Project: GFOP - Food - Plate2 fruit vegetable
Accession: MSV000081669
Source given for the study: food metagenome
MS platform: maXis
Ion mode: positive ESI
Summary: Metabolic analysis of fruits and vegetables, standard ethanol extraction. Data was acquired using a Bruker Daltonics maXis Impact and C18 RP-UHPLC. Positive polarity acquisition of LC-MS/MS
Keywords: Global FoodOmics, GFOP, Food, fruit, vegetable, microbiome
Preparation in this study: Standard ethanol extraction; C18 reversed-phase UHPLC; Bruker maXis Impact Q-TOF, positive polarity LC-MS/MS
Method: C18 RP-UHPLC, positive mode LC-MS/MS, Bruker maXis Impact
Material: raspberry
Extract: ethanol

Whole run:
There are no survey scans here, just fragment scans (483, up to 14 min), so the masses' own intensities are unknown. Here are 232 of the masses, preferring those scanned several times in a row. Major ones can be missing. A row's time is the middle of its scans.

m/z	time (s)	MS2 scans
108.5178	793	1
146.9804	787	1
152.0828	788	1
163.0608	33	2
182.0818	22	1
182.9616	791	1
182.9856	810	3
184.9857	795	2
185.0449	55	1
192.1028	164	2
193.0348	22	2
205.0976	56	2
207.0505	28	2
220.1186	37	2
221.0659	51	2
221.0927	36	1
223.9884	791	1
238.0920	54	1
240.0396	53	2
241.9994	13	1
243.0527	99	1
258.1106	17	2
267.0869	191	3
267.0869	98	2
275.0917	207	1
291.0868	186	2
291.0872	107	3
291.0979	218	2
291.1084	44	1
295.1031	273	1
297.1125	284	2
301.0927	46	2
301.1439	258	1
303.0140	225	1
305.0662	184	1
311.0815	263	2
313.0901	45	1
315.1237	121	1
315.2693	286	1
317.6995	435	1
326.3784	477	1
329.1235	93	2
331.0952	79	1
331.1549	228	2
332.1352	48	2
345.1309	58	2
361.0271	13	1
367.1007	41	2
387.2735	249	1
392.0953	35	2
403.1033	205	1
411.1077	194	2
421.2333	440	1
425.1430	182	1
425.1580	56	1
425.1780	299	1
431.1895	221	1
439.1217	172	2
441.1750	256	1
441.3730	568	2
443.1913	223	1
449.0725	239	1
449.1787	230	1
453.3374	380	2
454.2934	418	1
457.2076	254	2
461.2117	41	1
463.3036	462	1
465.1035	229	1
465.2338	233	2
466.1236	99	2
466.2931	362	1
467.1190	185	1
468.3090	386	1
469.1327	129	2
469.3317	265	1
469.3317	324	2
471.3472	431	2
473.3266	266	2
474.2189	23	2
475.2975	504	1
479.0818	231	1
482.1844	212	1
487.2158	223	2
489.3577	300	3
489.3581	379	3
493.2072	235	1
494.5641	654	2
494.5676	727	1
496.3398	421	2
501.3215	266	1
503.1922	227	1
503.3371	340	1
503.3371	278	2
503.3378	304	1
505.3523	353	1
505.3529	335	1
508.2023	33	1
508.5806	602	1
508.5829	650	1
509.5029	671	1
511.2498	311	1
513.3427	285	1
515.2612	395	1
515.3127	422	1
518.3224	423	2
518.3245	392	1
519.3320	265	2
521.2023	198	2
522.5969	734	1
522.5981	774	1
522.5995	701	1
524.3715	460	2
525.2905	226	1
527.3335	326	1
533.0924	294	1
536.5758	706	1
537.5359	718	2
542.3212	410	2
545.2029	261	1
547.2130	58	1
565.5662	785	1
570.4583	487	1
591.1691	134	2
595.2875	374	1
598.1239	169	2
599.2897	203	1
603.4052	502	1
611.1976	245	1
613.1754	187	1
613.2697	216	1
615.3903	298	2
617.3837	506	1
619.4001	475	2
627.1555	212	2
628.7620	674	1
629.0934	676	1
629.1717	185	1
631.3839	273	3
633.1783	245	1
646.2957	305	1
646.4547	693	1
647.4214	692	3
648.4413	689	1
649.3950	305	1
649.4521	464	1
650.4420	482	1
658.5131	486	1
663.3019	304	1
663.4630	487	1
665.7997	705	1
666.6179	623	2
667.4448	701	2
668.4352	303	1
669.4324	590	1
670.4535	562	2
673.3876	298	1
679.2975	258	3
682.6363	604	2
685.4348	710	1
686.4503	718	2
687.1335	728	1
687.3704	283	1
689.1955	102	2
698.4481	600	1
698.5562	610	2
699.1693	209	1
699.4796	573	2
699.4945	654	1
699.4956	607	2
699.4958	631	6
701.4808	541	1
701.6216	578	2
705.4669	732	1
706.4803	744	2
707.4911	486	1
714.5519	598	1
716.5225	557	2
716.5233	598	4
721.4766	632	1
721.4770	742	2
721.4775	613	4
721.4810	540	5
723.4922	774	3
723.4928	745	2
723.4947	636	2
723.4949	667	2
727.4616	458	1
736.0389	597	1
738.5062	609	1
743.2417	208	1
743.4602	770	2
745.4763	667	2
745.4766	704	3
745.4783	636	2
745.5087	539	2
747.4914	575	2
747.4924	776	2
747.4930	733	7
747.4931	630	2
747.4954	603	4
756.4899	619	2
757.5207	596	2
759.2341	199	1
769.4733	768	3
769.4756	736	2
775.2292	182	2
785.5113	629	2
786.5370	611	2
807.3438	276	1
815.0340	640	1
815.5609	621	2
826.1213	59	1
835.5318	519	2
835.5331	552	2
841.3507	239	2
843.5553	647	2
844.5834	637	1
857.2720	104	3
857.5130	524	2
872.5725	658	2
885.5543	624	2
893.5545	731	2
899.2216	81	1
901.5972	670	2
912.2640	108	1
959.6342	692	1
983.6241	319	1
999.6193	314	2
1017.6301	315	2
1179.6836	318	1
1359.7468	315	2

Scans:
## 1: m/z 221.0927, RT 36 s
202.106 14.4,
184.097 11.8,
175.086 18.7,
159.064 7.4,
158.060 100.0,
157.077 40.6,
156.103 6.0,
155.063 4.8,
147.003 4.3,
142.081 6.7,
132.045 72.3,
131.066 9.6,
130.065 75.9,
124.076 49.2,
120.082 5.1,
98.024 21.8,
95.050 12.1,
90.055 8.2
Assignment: [M+H]+ of C11H12N2O3; best candidate, uncertain: Oxindolylalanine, NC(CC1C(=O)Nc2ccccc21)C(=O)O.
Structure candidates for C11H12N2O3 [M+H]+, most likely first: Oxindolylalanine, NC(CC1C(=O)Nc2ccccc21)C(=O)O, p=0.53; 2-amino-3-(3-hydroxyindol-3-yl)propanoic acid, NC(CC1(O)C=Nc2ccccc21)C(=O)O, p=0.03; NC1CC2(O)C(O)c3ccccc3N2C1=O (in silico), p=0.03; none of these, p=0.41
Peak assignments: m/z 90.055 C3H8NO2+; m/z 95.050 C6H7O+; m/z 98.024 C4H4NO2+; m/z 124.076 C7H10NO+ (C4H3NO2 lost); m/z 130.065 C9H8N+ (C2H5NO3 lost); m/z 132.045 C8H6NO+ (C3H7NO2 lost); m/z 157.077 C10H9N2+ (CH2O2 + H2O lost); m/z 158.060 C10H8NO+ (CH5NO2 lost); m/z 175.086 C10H11N2O+ (CH2O2 lost)

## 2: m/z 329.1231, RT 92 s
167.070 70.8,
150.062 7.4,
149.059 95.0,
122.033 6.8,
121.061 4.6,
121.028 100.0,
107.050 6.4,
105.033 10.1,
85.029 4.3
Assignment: [M+H]+, C15H20O8, O=C(CCOC1OC(CO)C(O)C(O)C1O)c1ccc(O)cc1, 1-(4-hydroxyphenyl)-3-[(2R,3R,4S,5S,6R)-3,4,5-trihydroxy-6-(hydroxymethyl)oxan-2-yl]oxypropan-1-one [level 2] Stereochemistry is not determined. Compound class: Lipids and lipid-like molecules / Fatty Acyls.
Peak assignments: m/z 85.029 C4H5O2+; m/z 121.028 C7H5O2+; m/z 149.059 C9H9O2+; m/z 167.070 C9H11O3+

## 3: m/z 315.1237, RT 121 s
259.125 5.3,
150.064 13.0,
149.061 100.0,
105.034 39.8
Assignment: [M+H]+ of C18H18O5; probably Diethylene glycol dibenzoate, O=C(OCCOCCOC(=O)c1ccccc1)c1ccccc1 or a near isomer.
Structure candidates for C18H18O5 [M+H]+, most likely first: Diethylene glycol dibenzoate, O=C(OCCOCCOC(=O)c1ccccc1)c1ccccc1, p=0.42; none of these, p=0.58
Peak assignments: m/z 105.034 C7H5O+; m/z 149.061 C9H9O2+

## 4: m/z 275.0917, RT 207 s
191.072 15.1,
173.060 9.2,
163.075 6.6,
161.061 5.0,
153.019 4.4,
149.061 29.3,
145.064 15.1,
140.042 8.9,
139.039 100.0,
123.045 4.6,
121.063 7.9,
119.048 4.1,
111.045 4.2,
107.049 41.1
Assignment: C15H14O5, seen as [M+H]+. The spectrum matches Afzelechin, Oc1ccc(C2Oc3cc(O)cc(O)c3CC2O)cc1 (MSI level 2). (Phenylpropanoids and polyketides / Flavonoids).
Peak assignments: m/z 107.049 C7H7O+ hydroxybenzyl; m/z 111.045 C6H7O2+; m/z 123.045 C7H7O2+; m/z 139.039 C7H7O3+; m/z 145.064 C10H9O+; m/z 149.061 C9H9O2+; m/z 163.075 C10H11O2+; m/z 173.060 C11H9O2+

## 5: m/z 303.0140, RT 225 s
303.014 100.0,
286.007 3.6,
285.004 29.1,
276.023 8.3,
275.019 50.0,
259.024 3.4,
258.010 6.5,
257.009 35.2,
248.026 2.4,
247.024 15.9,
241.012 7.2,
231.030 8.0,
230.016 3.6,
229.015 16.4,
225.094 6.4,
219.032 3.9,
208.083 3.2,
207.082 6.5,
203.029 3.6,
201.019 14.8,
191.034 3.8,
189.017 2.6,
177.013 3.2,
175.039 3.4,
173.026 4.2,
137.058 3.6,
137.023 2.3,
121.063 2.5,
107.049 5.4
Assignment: Ellagic acid, C14H6O8, [M+H]+, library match (level 2). SMILES O=c1oc2c(O)c(O)cc3c(=O)oc4c(O)c(O)cc1c4c23. (Tannins).
Peak assignments: m/z 231.030 C12H7O5+ (C2O3 lost); m/z 247.024 C12H7O6+ (C2O2 lost); m/z 259.024 C13H7O6+ (CO2 lost); m/z 275.019 C13H7O7+ (CO lost); m/z 303.014 C14H7O8+ (precursor)

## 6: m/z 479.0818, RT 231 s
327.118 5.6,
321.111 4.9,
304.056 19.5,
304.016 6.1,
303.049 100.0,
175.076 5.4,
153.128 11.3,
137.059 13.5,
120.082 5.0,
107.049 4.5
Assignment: [M+H]+ of C21H18O13; probably Quercetin-3-O-glucuronide, O=C(O)C1OC(Oc2c(-c3ccc(O)c(O)c3)oc3cc(O)cc(O)c3c2=O)C(O)C(O)C1O or a near isomer. Likely class: Flavonoids.
Peak assignments: m/z 107.049 C7H7O+; m/z 137.059 C8H9O2+; m/z 175.076 C11H11O2+; m/z 303.049 C15H11O7+

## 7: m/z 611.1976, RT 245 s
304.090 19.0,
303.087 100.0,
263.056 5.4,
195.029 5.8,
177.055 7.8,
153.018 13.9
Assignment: Tentatively Hesperidin, COc1ccc(C2CC(=O)c3c(O)cc(OC4OC(COC5OC(C)C(O)C(O)C5O)C(O)C(O)C4O)cc3O2)cc1O or a related isomer (C28H34O15, [M+H]+). Likely class: Flavonoids.
Peak assignments: m/z 153.018 C7H5O4+; m/z 177.055 C10H9O3+; m/z 195.029 C9H7O5+; m/z 263.056 C13H11O6+; m/z 303.087 C16H15O6+

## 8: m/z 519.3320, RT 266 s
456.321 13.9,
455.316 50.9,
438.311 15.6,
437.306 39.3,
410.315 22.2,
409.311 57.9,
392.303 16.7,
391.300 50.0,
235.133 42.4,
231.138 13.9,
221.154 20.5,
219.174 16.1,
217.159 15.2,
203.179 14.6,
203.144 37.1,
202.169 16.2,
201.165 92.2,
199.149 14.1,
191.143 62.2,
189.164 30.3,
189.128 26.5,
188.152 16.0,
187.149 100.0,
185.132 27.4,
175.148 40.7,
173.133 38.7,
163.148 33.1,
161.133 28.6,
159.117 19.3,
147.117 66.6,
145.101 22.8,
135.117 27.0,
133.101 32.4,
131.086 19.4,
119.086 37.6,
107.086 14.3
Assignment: [M+H]+ of C30H46O7; probably CC1(C)CCC2(C(=O)O)CCC3(C)C(=CCC4C5(C)CC(O)C(O)C(C)(C(=O)O)C5CCC43C)C2C1O or a near isomer. Likely class: Prenol lipids.
Peak assignments: m/z 107.086 C8H11+; m/z 119.086 C9H11+; m/z 131.086 C10H11+; m/z 133.101 C10H13+; m/z 135.117 C10H15+; m/z 145.101 C11H13+; m/z 147.117 C11H15+; m/z 159.117 C12H15+; m/z 161.133 C12H17+; m/z 163.148 C12H19+; m/z 173.133 C13H17+; m/z 175.148 C13H19+; m/z 185.132 C14H17+; m/z 187.149 C14H19+; m/z 189.128 C13H17O+; m/z 189.164 C14H21+; m/z 191.143 C13H19O+; m/z 199.149 C15H19+; m/z 201.165 C15H21+; m/z 203.144 C14H19O+; m/z 203.179 C15H23+; m/z 217.159 C15H21O+; m/z 219.174 C15H23O+; m/z 221.154 C14H21O2+; m/z 231.138 C15H19O2+; m/z 235.133 C14H19O3+; m/z 391.300 C28H39O+; m/z 409.311 C28H41O2+; m/z 437.306 C29H41O3+; m/z 455.316 C29H43O4+ (CH2O2 + H2O lost)

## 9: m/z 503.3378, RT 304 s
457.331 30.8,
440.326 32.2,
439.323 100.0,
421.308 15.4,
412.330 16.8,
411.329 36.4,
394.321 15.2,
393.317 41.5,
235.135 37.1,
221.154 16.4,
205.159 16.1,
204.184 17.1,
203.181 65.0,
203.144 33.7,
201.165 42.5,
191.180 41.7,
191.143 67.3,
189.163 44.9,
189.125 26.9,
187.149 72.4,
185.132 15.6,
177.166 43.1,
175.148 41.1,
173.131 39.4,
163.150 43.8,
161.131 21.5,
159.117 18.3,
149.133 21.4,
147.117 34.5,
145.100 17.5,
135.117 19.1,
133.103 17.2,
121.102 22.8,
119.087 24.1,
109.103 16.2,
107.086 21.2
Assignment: [M+H]+ of C30H46O6; best candidate, uncertain: Medicagenic acid, CC1(C)CCC2(C(=O)O)CCC3(C)C(=CCC4C5(C)CC(O)C(O)C(C)(C(=O)O)C5CCC43C)C2C1. Likely class: Prenol lipids.
Structure candidates for C30H46O6 [M+H]+, most likely first: Medicagenic acid, CC1(C)CCC2(C(=O)O)CCC3(C)C(=CCC4C5(C)CC(O)C(O)C(C)(C(=O)O)C5CCC43C)C2C1, p=0.68; none of these, p=0.32
Peak assignments: m/z 107.086 C8H11+; m/z 119.087 C9H11+; m/z 121.102 C9H13+; m/z 135.117 C10H15+; m/z 147.117 C11H15+; m/z 149.133 C11H17+; m/z 159.117 C12H15+; m/z 175.148 C13H19+; m/z 187.149 C14H19+; m/z 189.163 C14H21+; m/z 191.143 C13H19O+; m/z 191.180 C14H23+; m/z 201.165 C15H21+; m/z 205.159 C14H21O+; m/z 221.154 C14H21O2+; m/z 439.323 C29H43O3+ (CH2O2 + H2O lost); m/z 457.331 C29H45O4+ (CH2O2 lost)

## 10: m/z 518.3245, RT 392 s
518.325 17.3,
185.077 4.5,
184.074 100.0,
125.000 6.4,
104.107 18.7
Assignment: Level 3: LPC 18:3 | C26H48NO7P | [M+H]+.
Peak assignments: m/z 104.107 C5H14NO+; m/z 125.000 C2H6O4P+; m/z 184.074 C5H15NO4P+; m/z 518.325 C26H49NO7P+ (precursor)

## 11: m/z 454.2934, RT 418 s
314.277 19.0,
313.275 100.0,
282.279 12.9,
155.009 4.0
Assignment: Fragments are those of a lysophosphatidylethanolamine. Mass fits LPE 16:0, C21H44NO7P, as [M+H]+. Branching and the place of the chain on the backbone are not determined.
Peak assignments: m/z 282.279 C18H36NO+; m/z 313.275 C19H37O3+

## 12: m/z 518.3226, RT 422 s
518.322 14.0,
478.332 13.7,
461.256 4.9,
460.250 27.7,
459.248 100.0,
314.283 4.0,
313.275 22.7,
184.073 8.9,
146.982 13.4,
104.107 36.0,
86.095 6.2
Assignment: Tentative: LPC 16:0 (C24H50NO7P, [M+Na]+). (lysophosphatidylcholine).
Peak assignments: m/z 104.107 C5H14NO+; m/z 146.982 C2H5NaO4P+; m/z 313.275 C19H37O3+; m/z 459.248 C21H41NaO7P+ (C3H9N lost); m/z 518.322 C24H50NNaO7P+ (precursor)

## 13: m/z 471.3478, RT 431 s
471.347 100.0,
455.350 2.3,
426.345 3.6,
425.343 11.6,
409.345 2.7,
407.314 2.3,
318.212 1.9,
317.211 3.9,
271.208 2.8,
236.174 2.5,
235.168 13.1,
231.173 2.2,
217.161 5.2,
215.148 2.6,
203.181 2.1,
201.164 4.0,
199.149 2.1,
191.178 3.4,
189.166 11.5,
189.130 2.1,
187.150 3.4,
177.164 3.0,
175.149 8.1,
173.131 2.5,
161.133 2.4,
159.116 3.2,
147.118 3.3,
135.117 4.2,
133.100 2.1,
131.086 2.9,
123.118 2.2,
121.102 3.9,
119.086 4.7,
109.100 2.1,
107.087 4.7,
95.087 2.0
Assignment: [M+H]+ of C30H46O4, probably enoxolone, CC1(C(=O)O)CCC2(C)CCC3(C)C(=CC(=O)C4C5(C)CCC(O)C(C)(C)C5CCC43C)C2C1.

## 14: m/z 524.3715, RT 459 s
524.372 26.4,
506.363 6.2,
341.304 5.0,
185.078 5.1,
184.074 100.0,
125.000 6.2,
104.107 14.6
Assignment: lysophosphatidylcholine; LPC 18:0; C26H54NO7P; [M+H]+.
Peak assignments: m/z 104.107 C5H14NO+; m/z 125.000 C2H6O4P+; m/z 184.074 C5H15NO4P+; m/z 506.363 C26H53NO6P+ (H2O lost); m/z 524.372 C26H55NO7P+ (precursor)

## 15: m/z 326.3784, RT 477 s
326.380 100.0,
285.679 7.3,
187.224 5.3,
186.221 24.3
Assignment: Didecyl-dimethylammonium, CCCCCCCCCC[N+](C)(C)CCCCCCCCCC or a close isomer (C22H48N, [M]+). Likely class: Organonitrogen compounds.
Peak assignments: m/z 186.221 C12H28N+; m/z 326.380 C22H48N+ (precursor)

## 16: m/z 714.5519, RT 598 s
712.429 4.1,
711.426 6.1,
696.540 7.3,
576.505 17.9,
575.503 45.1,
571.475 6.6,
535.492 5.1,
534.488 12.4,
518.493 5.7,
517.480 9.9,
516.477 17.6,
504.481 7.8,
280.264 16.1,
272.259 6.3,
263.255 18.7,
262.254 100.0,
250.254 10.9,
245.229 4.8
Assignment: A weak lead: HexCer 34:2;O3, C40H75NO9, [M+H]+.
Peak assignments: m/z 250.254 C17H32N+; m/z 262.254 C18H32N+; m/z 272.259 C16H34NO2+; m/z 280.264 C18H34NO+; m/z 516.477 C34H62NO2+; m/z 518.493 C34H64NO2+; m/z 534.488 C34H64NO3+; m/z 575.503 C37H67O4+; m/z 696.540 C40H74NO8+ (H2O lost)

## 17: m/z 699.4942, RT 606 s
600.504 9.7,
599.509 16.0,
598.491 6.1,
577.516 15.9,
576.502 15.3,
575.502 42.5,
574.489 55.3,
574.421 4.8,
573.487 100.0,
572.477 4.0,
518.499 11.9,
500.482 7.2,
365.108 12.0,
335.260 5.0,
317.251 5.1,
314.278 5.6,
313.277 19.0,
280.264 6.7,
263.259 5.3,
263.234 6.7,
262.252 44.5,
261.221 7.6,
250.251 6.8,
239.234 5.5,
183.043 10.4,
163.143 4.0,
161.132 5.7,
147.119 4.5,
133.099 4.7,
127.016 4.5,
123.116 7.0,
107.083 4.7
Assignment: [M+H]+ of C39H71O8P; probably CCC=CCC=CCC=CCCCCCCCC(=O)OC(COC(=O)CCCCCCCCCCCCCCC)COP(=O)(O)OCC or a near isomer. Likely class: Glycerophospholipids.
Structure candidates for C39H71O8P [M+H]+, most likely first: CCC=CCC=CCC=CCCCCCCCC(=O)OC(COC(=O)CCCCCCCCCCCCCCC)COP(=O)(O)OCC, p=0.45; CCCCC=CCCCCCCCC(=O)OCC(COP(=O)(O)OCC)OC(=O)CCCCCCCCCC=CCC=CCCCCC, p=0.04; CCCCC=CCC=CCCCCCCCC(=O)OC(COC(=O)CCCCCCCC=CCCCCCCC)COP(=O)(O)OCC, p=0.04; CCC=CCC=CCC=CCCCCCCCC(=O)OCC(COP(=O)(O)OCC)OC(=O)CCCCCCCCCCCCCCC (in silico), p=0.03; none of these, p=0.44
Peak assignments: m/z 123.116 C9H15+; m/z 127.016 C2H8O4P+; m/z 161.132 C12H17+; m/z 261.221 C18H29O+; m/z 573.487 C37H65O4+; m/z 575.502 C37H67O4+

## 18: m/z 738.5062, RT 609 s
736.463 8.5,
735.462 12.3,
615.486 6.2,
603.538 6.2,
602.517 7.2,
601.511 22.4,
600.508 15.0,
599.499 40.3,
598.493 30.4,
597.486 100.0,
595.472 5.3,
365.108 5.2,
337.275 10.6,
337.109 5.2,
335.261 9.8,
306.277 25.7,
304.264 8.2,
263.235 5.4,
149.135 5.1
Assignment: Level 3: PE 36:5 | C41H72NO8P | [M+H]+. Only the total of carbons and double bonds is known.
Peak assignments: m/z 304.264 C20H34NO+; m/z 337.275 C21H37O3+

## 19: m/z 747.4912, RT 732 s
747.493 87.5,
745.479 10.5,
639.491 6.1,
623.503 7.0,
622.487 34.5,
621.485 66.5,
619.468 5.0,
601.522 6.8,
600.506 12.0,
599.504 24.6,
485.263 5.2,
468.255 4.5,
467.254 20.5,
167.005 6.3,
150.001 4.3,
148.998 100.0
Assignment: Tentatively CCCCCC=CCC=CCCCCCCCC(=O)OCC(COP(=O)(O)OCC)OC(=O)CCCCCCCC=CCC=CCCCCC or a related isomer (C41H73O8P, [M+Na]+). Likely class: Glycerophospholipids.
Peak assignments: m/z 148.998 C2H7NaO4P+; m/z 467.254 C23H41NaO6P+; m/z 485.263 C23H43NaO7P+; m/z 623.503 C39H68NaO4+; m/z 639.491 C39H69NaO3P+; m/z 747.493 C41H73NaO8P+ (precursor)

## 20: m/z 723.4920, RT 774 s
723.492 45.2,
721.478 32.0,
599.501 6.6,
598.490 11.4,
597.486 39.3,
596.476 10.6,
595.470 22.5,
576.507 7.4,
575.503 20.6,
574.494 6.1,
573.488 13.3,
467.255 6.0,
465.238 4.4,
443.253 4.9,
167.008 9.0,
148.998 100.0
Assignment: Tentatively CCCCCC=CCC=CCCCCCCCC(=O)OCC(COP(=O)(O)OCC)OC(=O)CCCCCCCCCCCCCCC or a related isomer (C39H73O8P, [M+Na]+). Likely class: Glycerophospholipids.
Peak assignments: m/z 148.998 C2H7NaO4P+; m/z 167.008 C2H9NaO5P+; m/z 443.253 C21H41NaO6P+; m/z 465.238 C23H39NaO6P+; m/z 467.255 C23H41NaO6P+; m/z 573.488 C37H65O4+; m/z 599.501 C37H68NaO4+; m/z 723.492 C39H73NaO8P+ (precursor)

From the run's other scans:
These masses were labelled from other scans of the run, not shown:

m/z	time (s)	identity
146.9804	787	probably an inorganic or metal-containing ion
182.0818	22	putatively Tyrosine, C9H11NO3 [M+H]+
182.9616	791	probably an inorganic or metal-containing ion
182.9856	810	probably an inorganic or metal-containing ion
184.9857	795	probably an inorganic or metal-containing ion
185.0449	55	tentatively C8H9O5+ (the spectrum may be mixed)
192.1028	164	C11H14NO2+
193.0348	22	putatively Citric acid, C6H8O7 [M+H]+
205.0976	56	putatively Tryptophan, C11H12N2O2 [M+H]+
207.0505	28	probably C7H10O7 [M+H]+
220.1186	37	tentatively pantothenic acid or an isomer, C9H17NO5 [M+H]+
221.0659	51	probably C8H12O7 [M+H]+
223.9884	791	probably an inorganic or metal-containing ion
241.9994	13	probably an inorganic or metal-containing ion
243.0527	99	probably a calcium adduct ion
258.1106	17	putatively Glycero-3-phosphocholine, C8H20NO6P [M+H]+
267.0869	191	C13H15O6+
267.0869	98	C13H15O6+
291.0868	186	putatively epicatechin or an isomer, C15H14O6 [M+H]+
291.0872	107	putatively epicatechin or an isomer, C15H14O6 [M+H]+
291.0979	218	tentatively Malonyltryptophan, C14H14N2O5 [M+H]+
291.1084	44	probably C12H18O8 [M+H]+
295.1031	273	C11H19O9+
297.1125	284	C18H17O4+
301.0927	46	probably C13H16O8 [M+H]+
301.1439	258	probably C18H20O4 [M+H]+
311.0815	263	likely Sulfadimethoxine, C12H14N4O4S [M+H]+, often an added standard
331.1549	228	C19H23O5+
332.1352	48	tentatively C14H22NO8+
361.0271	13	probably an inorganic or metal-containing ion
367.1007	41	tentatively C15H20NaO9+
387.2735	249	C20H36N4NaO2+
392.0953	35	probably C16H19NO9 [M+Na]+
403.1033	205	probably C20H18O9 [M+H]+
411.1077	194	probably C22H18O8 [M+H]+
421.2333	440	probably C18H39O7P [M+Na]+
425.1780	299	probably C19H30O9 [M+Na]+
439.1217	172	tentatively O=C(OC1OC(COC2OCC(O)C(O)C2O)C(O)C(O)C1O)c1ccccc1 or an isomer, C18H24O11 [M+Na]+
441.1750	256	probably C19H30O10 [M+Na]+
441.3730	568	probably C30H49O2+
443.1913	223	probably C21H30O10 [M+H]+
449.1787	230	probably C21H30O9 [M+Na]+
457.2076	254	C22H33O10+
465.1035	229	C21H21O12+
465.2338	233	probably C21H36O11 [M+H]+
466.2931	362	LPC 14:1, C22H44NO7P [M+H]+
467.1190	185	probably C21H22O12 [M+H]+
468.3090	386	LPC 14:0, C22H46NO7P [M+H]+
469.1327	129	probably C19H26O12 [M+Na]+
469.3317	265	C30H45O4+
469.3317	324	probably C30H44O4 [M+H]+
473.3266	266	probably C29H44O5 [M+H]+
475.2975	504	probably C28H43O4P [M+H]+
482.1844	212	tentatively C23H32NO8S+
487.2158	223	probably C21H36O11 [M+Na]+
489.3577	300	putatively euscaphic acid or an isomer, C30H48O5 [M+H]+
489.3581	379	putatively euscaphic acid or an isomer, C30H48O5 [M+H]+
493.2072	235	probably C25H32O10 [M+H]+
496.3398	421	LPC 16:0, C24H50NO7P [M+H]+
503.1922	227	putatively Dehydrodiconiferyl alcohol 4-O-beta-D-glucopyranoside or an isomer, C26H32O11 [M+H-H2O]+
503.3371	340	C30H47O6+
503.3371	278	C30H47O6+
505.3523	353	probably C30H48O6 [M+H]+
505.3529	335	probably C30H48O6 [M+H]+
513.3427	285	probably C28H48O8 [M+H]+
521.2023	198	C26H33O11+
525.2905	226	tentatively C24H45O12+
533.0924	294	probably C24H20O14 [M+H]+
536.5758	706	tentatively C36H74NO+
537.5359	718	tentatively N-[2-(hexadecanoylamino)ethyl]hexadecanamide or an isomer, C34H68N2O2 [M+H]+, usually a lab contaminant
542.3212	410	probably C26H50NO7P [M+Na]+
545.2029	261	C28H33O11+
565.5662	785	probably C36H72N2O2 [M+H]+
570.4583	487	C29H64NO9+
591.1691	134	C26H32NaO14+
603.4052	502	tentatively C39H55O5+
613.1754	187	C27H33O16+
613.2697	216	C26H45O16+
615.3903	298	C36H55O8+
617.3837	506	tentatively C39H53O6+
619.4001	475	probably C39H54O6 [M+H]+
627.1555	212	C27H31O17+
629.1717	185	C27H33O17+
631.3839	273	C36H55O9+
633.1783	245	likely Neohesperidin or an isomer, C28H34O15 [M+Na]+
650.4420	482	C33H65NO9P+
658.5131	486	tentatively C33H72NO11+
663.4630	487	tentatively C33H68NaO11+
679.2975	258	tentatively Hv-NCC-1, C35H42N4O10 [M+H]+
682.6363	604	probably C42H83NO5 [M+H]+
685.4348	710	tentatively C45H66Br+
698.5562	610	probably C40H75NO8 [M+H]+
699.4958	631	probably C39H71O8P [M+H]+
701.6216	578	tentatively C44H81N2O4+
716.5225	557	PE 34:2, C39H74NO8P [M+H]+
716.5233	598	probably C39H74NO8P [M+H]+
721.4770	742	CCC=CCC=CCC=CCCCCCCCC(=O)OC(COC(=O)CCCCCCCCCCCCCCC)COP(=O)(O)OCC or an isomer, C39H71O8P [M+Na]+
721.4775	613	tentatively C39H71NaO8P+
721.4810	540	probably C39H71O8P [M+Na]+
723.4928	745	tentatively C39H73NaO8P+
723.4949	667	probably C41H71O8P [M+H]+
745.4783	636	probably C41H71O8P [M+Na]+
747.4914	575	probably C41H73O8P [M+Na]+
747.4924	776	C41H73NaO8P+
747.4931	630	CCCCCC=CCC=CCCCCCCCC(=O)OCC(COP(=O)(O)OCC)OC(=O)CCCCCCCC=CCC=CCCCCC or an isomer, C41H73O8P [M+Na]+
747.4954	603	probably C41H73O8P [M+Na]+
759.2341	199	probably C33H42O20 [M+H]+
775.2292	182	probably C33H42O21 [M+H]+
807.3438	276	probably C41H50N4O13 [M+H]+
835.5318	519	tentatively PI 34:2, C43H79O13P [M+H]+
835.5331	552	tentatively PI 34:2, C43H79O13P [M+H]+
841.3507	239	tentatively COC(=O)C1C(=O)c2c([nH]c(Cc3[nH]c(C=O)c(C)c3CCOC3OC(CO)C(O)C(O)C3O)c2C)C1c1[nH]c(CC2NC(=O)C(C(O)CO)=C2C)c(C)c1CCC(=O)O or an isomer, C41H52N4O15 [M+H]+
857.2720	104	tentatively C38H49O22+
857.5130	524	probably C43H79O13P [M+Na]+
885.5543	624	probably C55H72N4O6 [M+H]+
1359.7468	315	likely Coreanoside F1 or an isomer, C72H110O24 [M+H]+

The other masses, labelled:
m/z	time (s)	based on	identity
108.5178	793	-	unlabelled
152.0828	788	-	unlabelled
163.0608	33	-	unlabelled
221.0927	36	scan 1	tentatively Oxindolylalanine, C11H12N2O3 [M+H]+
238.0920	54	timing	probably [M+NH4]+ of the molecule that gives 221.0659 (C8H12O7)
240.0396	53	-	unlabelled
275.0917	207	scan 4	putatively Afzelechin, C15H14O5 [M+H]+
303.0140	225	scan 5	putatively Ellagic acid, C14H6O8 [M+H]+
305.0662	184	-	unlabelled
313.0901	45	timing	probably [M+Na]+ of the molecule that gives 291.1084 (C12H18O8)
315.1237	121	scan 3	likely Diethylene glycol dibenzoate or an isomer, C18H18O5 [M+H]+, usually a lab contaminant
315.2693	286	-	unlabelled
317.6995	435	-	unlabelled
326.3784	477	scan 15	Didecyl-dimethylammonium or an isomer, C22H48N [M]+, usually a lab contaminant
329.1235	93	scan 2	putatively 1-(4-hydroxyphenyl)-3-[(2R,3R,4S,5S,6R)-3,4,5-trihydroxy-6-(hydroxymethyl)oxan-2-yl]oxypropan-1-one or an isomer, C15H20O8 [M+H]+
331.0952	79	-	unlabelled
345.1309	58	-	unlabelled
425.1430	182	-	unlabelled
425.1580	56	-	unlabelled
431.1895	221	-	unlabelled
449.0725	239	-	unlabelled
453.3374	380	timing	probably [M+H-2H2O]+ of the molecule that gives 489.3581 (putatively euscaphic acid or an isomer)
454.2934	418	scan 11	LPE 16:0, C21H44NO7P [M+H]+
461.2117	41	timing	probably [2M+Na]+ of the molecule that gives 220.1186 (tentatively pantothenic acid or an isomer)
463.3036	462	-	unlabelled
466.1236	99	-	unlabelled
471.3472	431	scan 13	likely enoxolone, C30H46O4 [M+H]+
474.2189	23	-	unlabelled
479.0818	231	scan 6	likely Quercetin-3-O-glucuronide or an isomer, C21H18O13 [M+H]+
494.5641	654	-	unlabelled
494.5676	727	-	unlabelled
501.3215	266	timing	probably [M+H-H2O]+ of the molecule that gives 519.3320 (C30H46O7)
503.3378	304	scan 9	tentatively Medicagenic acid, C30H46O6 [M+H]+
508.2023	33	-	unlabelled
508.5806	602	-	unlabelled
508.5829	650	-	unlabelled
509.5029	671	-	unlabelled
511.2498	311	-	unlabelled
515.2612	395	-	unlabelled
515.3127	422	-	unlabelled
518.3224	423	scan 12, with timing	probably [M+Na]+ of the molecule that gives 496.3398 (LPC 16:0)
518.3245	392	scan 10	LPC 18:3, C26H48NO7P [M+H]+
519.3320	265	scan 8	likely CC1(C)CCC2(C(=O)O)CCC3(C)C(=CCC4C5(C)CC(O)C(O)C(C)(C(=O)O)C5CCC43C)C2C1O or an isomer, C30H46O7 [M+H]+
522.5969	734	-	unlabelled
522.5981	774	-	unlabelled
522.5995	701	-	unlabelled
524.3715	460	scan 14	LPC 18:0, C26H54NO7P [M+H]+
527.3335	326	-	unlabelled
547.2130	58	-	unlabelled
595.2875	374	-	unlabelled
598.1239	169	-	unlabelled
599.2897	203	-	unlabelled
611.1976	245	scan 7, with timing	tentatively Hesperidin or an isomer, C28H34O15 [M+H]+, though it may just be [M+H]+ of the molecule that gives 633.1783 (likely Neohesperidin or an isomer)
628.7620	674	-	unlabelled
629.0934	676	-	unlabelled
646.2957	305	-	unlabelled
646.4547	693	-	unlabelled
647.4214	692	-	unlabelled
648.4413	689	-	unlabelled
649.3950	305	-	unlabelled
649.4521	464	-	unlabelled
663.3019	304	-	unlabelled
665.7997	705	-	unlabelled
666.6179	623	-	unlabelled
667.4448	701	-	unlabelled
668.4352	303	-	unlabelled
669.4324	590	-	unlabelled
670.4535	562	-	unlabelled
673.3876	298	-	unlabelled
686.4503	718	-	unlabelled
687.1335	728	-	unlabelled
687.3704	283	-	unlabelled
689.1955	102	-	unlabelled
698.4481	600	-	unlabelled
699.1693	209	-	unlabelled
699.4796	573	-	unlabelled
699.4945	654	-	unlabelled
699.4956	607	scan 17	likely CCC=CCC=CCC=CCCCCCCCC(=O)OC(COC(=O)CCCCCCCCCCCCCCC)COP(=O)(O)OCC or an isomer, C39H71O8P [M+H]+
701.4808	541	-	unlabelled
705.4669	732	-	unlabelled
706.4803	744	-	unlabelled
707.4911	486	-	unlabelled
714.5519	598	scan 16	tentatively HexCer 34:2;O3, C40H75NO9 [M+H]+
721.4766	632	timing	probably [M+Na]+ of the molecule that gives 699.4958 (C39H71O8P)
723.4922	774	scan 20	tentatively CCCCCC=CCC=CCCCCCCCC(=O)OCC(COP(=O)(O)OCC)OC(=O)CCCCCCCCCCCCCCC or an isomer, C39H73O8P [M+Na]+
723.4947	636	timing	probably [M+H]+ of the molecule that gives 745.4783 (C41H71O8P)
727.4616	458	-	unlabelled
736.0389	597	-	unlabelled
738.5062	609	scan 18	PE 36:5, C41H72NO8P [M+H]+
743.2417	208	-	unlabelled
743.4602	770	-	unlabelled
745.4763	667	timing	probably [M+Na]+ of the molecule that gives 723.4949 (C41H71O8P)
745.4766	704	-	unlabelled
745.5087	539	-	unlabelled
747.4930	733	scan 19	tentatively CCCCCC=CCC=CCCCCCCCC(=O)OCC(COP(=O)(O)OCC)OC(=O)CCCCCCCC=CCC=CCCCCC or an isomer, C41H73O8P [M+Na]+
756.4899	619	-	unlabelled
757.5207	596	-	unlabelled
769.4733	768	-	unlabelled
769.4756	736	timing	probably [M+2Na-H]+ of the molecule that gives 747.4930 (C41H73O8P)
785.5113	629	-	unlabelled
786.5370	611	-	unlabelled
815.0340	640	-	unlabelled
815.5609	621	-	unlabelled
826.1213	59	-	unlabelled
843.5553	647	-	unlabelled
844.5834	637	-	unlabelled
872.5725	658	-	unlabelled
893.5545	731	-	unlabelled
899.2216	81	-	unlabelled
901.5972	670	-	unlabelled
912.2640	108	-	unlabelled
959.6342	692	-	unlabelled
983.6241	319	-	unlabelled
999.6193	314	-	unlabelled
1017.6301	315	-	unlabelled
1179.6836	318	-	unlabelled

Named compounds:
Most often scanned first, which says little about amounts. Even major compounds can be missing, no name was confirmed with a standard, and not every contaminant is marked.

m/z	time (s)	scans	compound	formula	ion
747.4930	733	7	tentatively CCCCCC=CCC=CCCCCCCCC(=O)OCC(COP(=O)(O)OCC)OC(=O)CCCCCCCC=CCC=CCCCCC or an isomer	C41H73O8P	[M+Na]+
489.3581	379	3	putatively euscaphic acid or an isomer	C30H48O5	[M+H]+
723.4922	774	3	tentatively CCCCCC=CCC=CCCCCCCCC(=O)OCC(COP(=O)(O)OCC)OC(=O)CCCCCCCCCCCCCCC or an isomer	C39H73O8P	[M+Na]+
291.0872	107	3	putatively epicatechin or an isomer	C15H14O6	[M+H]+
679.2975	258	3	tentatively Hv-NCC-1	C35H42N4O10	[M+H]+
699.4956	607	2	likely CCC=CCC=CCC=CCCCCCCCC(=O)OC(COC(=O)CCCCCCCCCCCCCCC)COP(=O)(O)OCC or an isomer	C39H71O8P	[M+H]+
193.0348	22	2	putatively Citric acid	C6H8O7	[M+H]+
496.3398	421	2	LPC 16:0	C24H50NO7P	[M+H]+
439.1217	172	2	tentatively O=C(OC1OC(COC2OCC(O)C(O)C2O)C(O)C(O)C1O)c1ccccc1 or an isomer	C18H24O11	[M+Na]+
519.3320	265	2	likely CC1(C)CCC2(C(=O)O)CCC3(C)C(=CCC4C5(C)CC(O)C(O)C(C)(C(=O)O)C5CCC43C)C2C1O or an isomer	C30H46O7	[M+H]+
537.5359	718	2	tentatively N-[2-(hexadecanoylamino)ethyl]hexadecanamide or an isomer, usually a lab contaminant	C34H68N2O2	[M+H]+
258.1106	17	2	putatively Glycero-3-phosphocholine	C8H20NO6P	[M+H]+
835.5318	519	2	tentatively PI 34:2	C43H79O13P	[M+H]+
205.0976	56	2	putatively Tryptophan	C11H12N2O2	[M+H]+
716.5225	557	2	PE 34:2	C39H74NO8P	[M+H]+
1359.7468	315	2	likely Coreanoside F1 or an isomer	C72H110O24	[M+H]+
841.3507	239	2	tentatively COC(=O)C1C(=O)c2c([nH]c(Cc3[nH]c(C=O)c(C)c3CCOC3OC(CO)C(O)C(O)C3O)c2C)C1c1[nH]c(CC2NC(=O)C(C(O)CO)=C2C)c(C)c1CCC(=O)O or an isomer	C41H52N4O15	[M+H]+
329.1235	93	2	putatively 1-(4-hydroxyphenyl)-3-[(2R,3R,4S,5S,6R)-3,4,5-trihydroxy-6-(hydroxymethyl)oxan-2-yl]oxypropan-1-one or an isomer	C15H20O8	[M+H]+
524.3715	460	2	LPC 18:0	C26H54NO7P	[M+H]+
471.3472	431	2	likely enoxolone	C30H46O4	[M+H]+
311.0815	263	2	likely Sulfadimethoxine, often an added standard	C12H14N4O4S	[M+H]+
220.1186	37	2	tentatively pantothenic acid or an isomer	C9H17NO5	[M+H]+
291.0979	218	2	tentatively Malonyltryptophan	C14H14N2O5	[M+H]+
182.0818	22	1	putatively Tyrosine	C9H11NO3	[M+H]+
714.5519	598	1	tentatively HexCer 34:2;O3	C40H75NO9	[M+H]+
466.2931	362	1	LPC 14:1	C22H44NO7P	[M+H]+
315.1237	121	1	likely Diethylene glycol dibenzoate or an isomer, usually a lab contaminant	C18H18O5	[M+H]+
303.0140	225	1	putatively Ellagic acid	C14H6O8	[M+H]+
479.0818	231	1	likely Quercetin-3-O-glucuronide or an isomer	C21H18O13	[M+H]+
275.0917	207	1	putatively Afzelechin	C15H14O5	[M+H]+
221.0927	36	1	tentatively Oxindolylalanine	C11H12N2O3	[M+H]+
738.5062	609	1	PE 36:5	C41H72NO8P	[M+H]+
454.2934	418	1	LPE 16:0	C21H44NO7P	[M+H]+
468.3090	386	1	LPC 14:0	C22H46NO7P	[M+H]+
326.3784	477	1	Didecyl-dimethylammonium or an isomer, usually a lab contaminant	C22H48N	[M]+
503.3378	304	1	tentatively Medicagenic acid	C30H46O6	[M+H]+
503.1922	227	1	putatively Dehydrodiconiferyl alcohol 4-O-beta-D-glucopyranoside or an isomer	C26H32O11	[M+H-H2O]+
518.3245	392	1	LPC 18:3	C26H48NO7P	[M+H]+
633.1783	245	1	likely Neohesperidin or an isomer	C28H34O15	[M+Na]+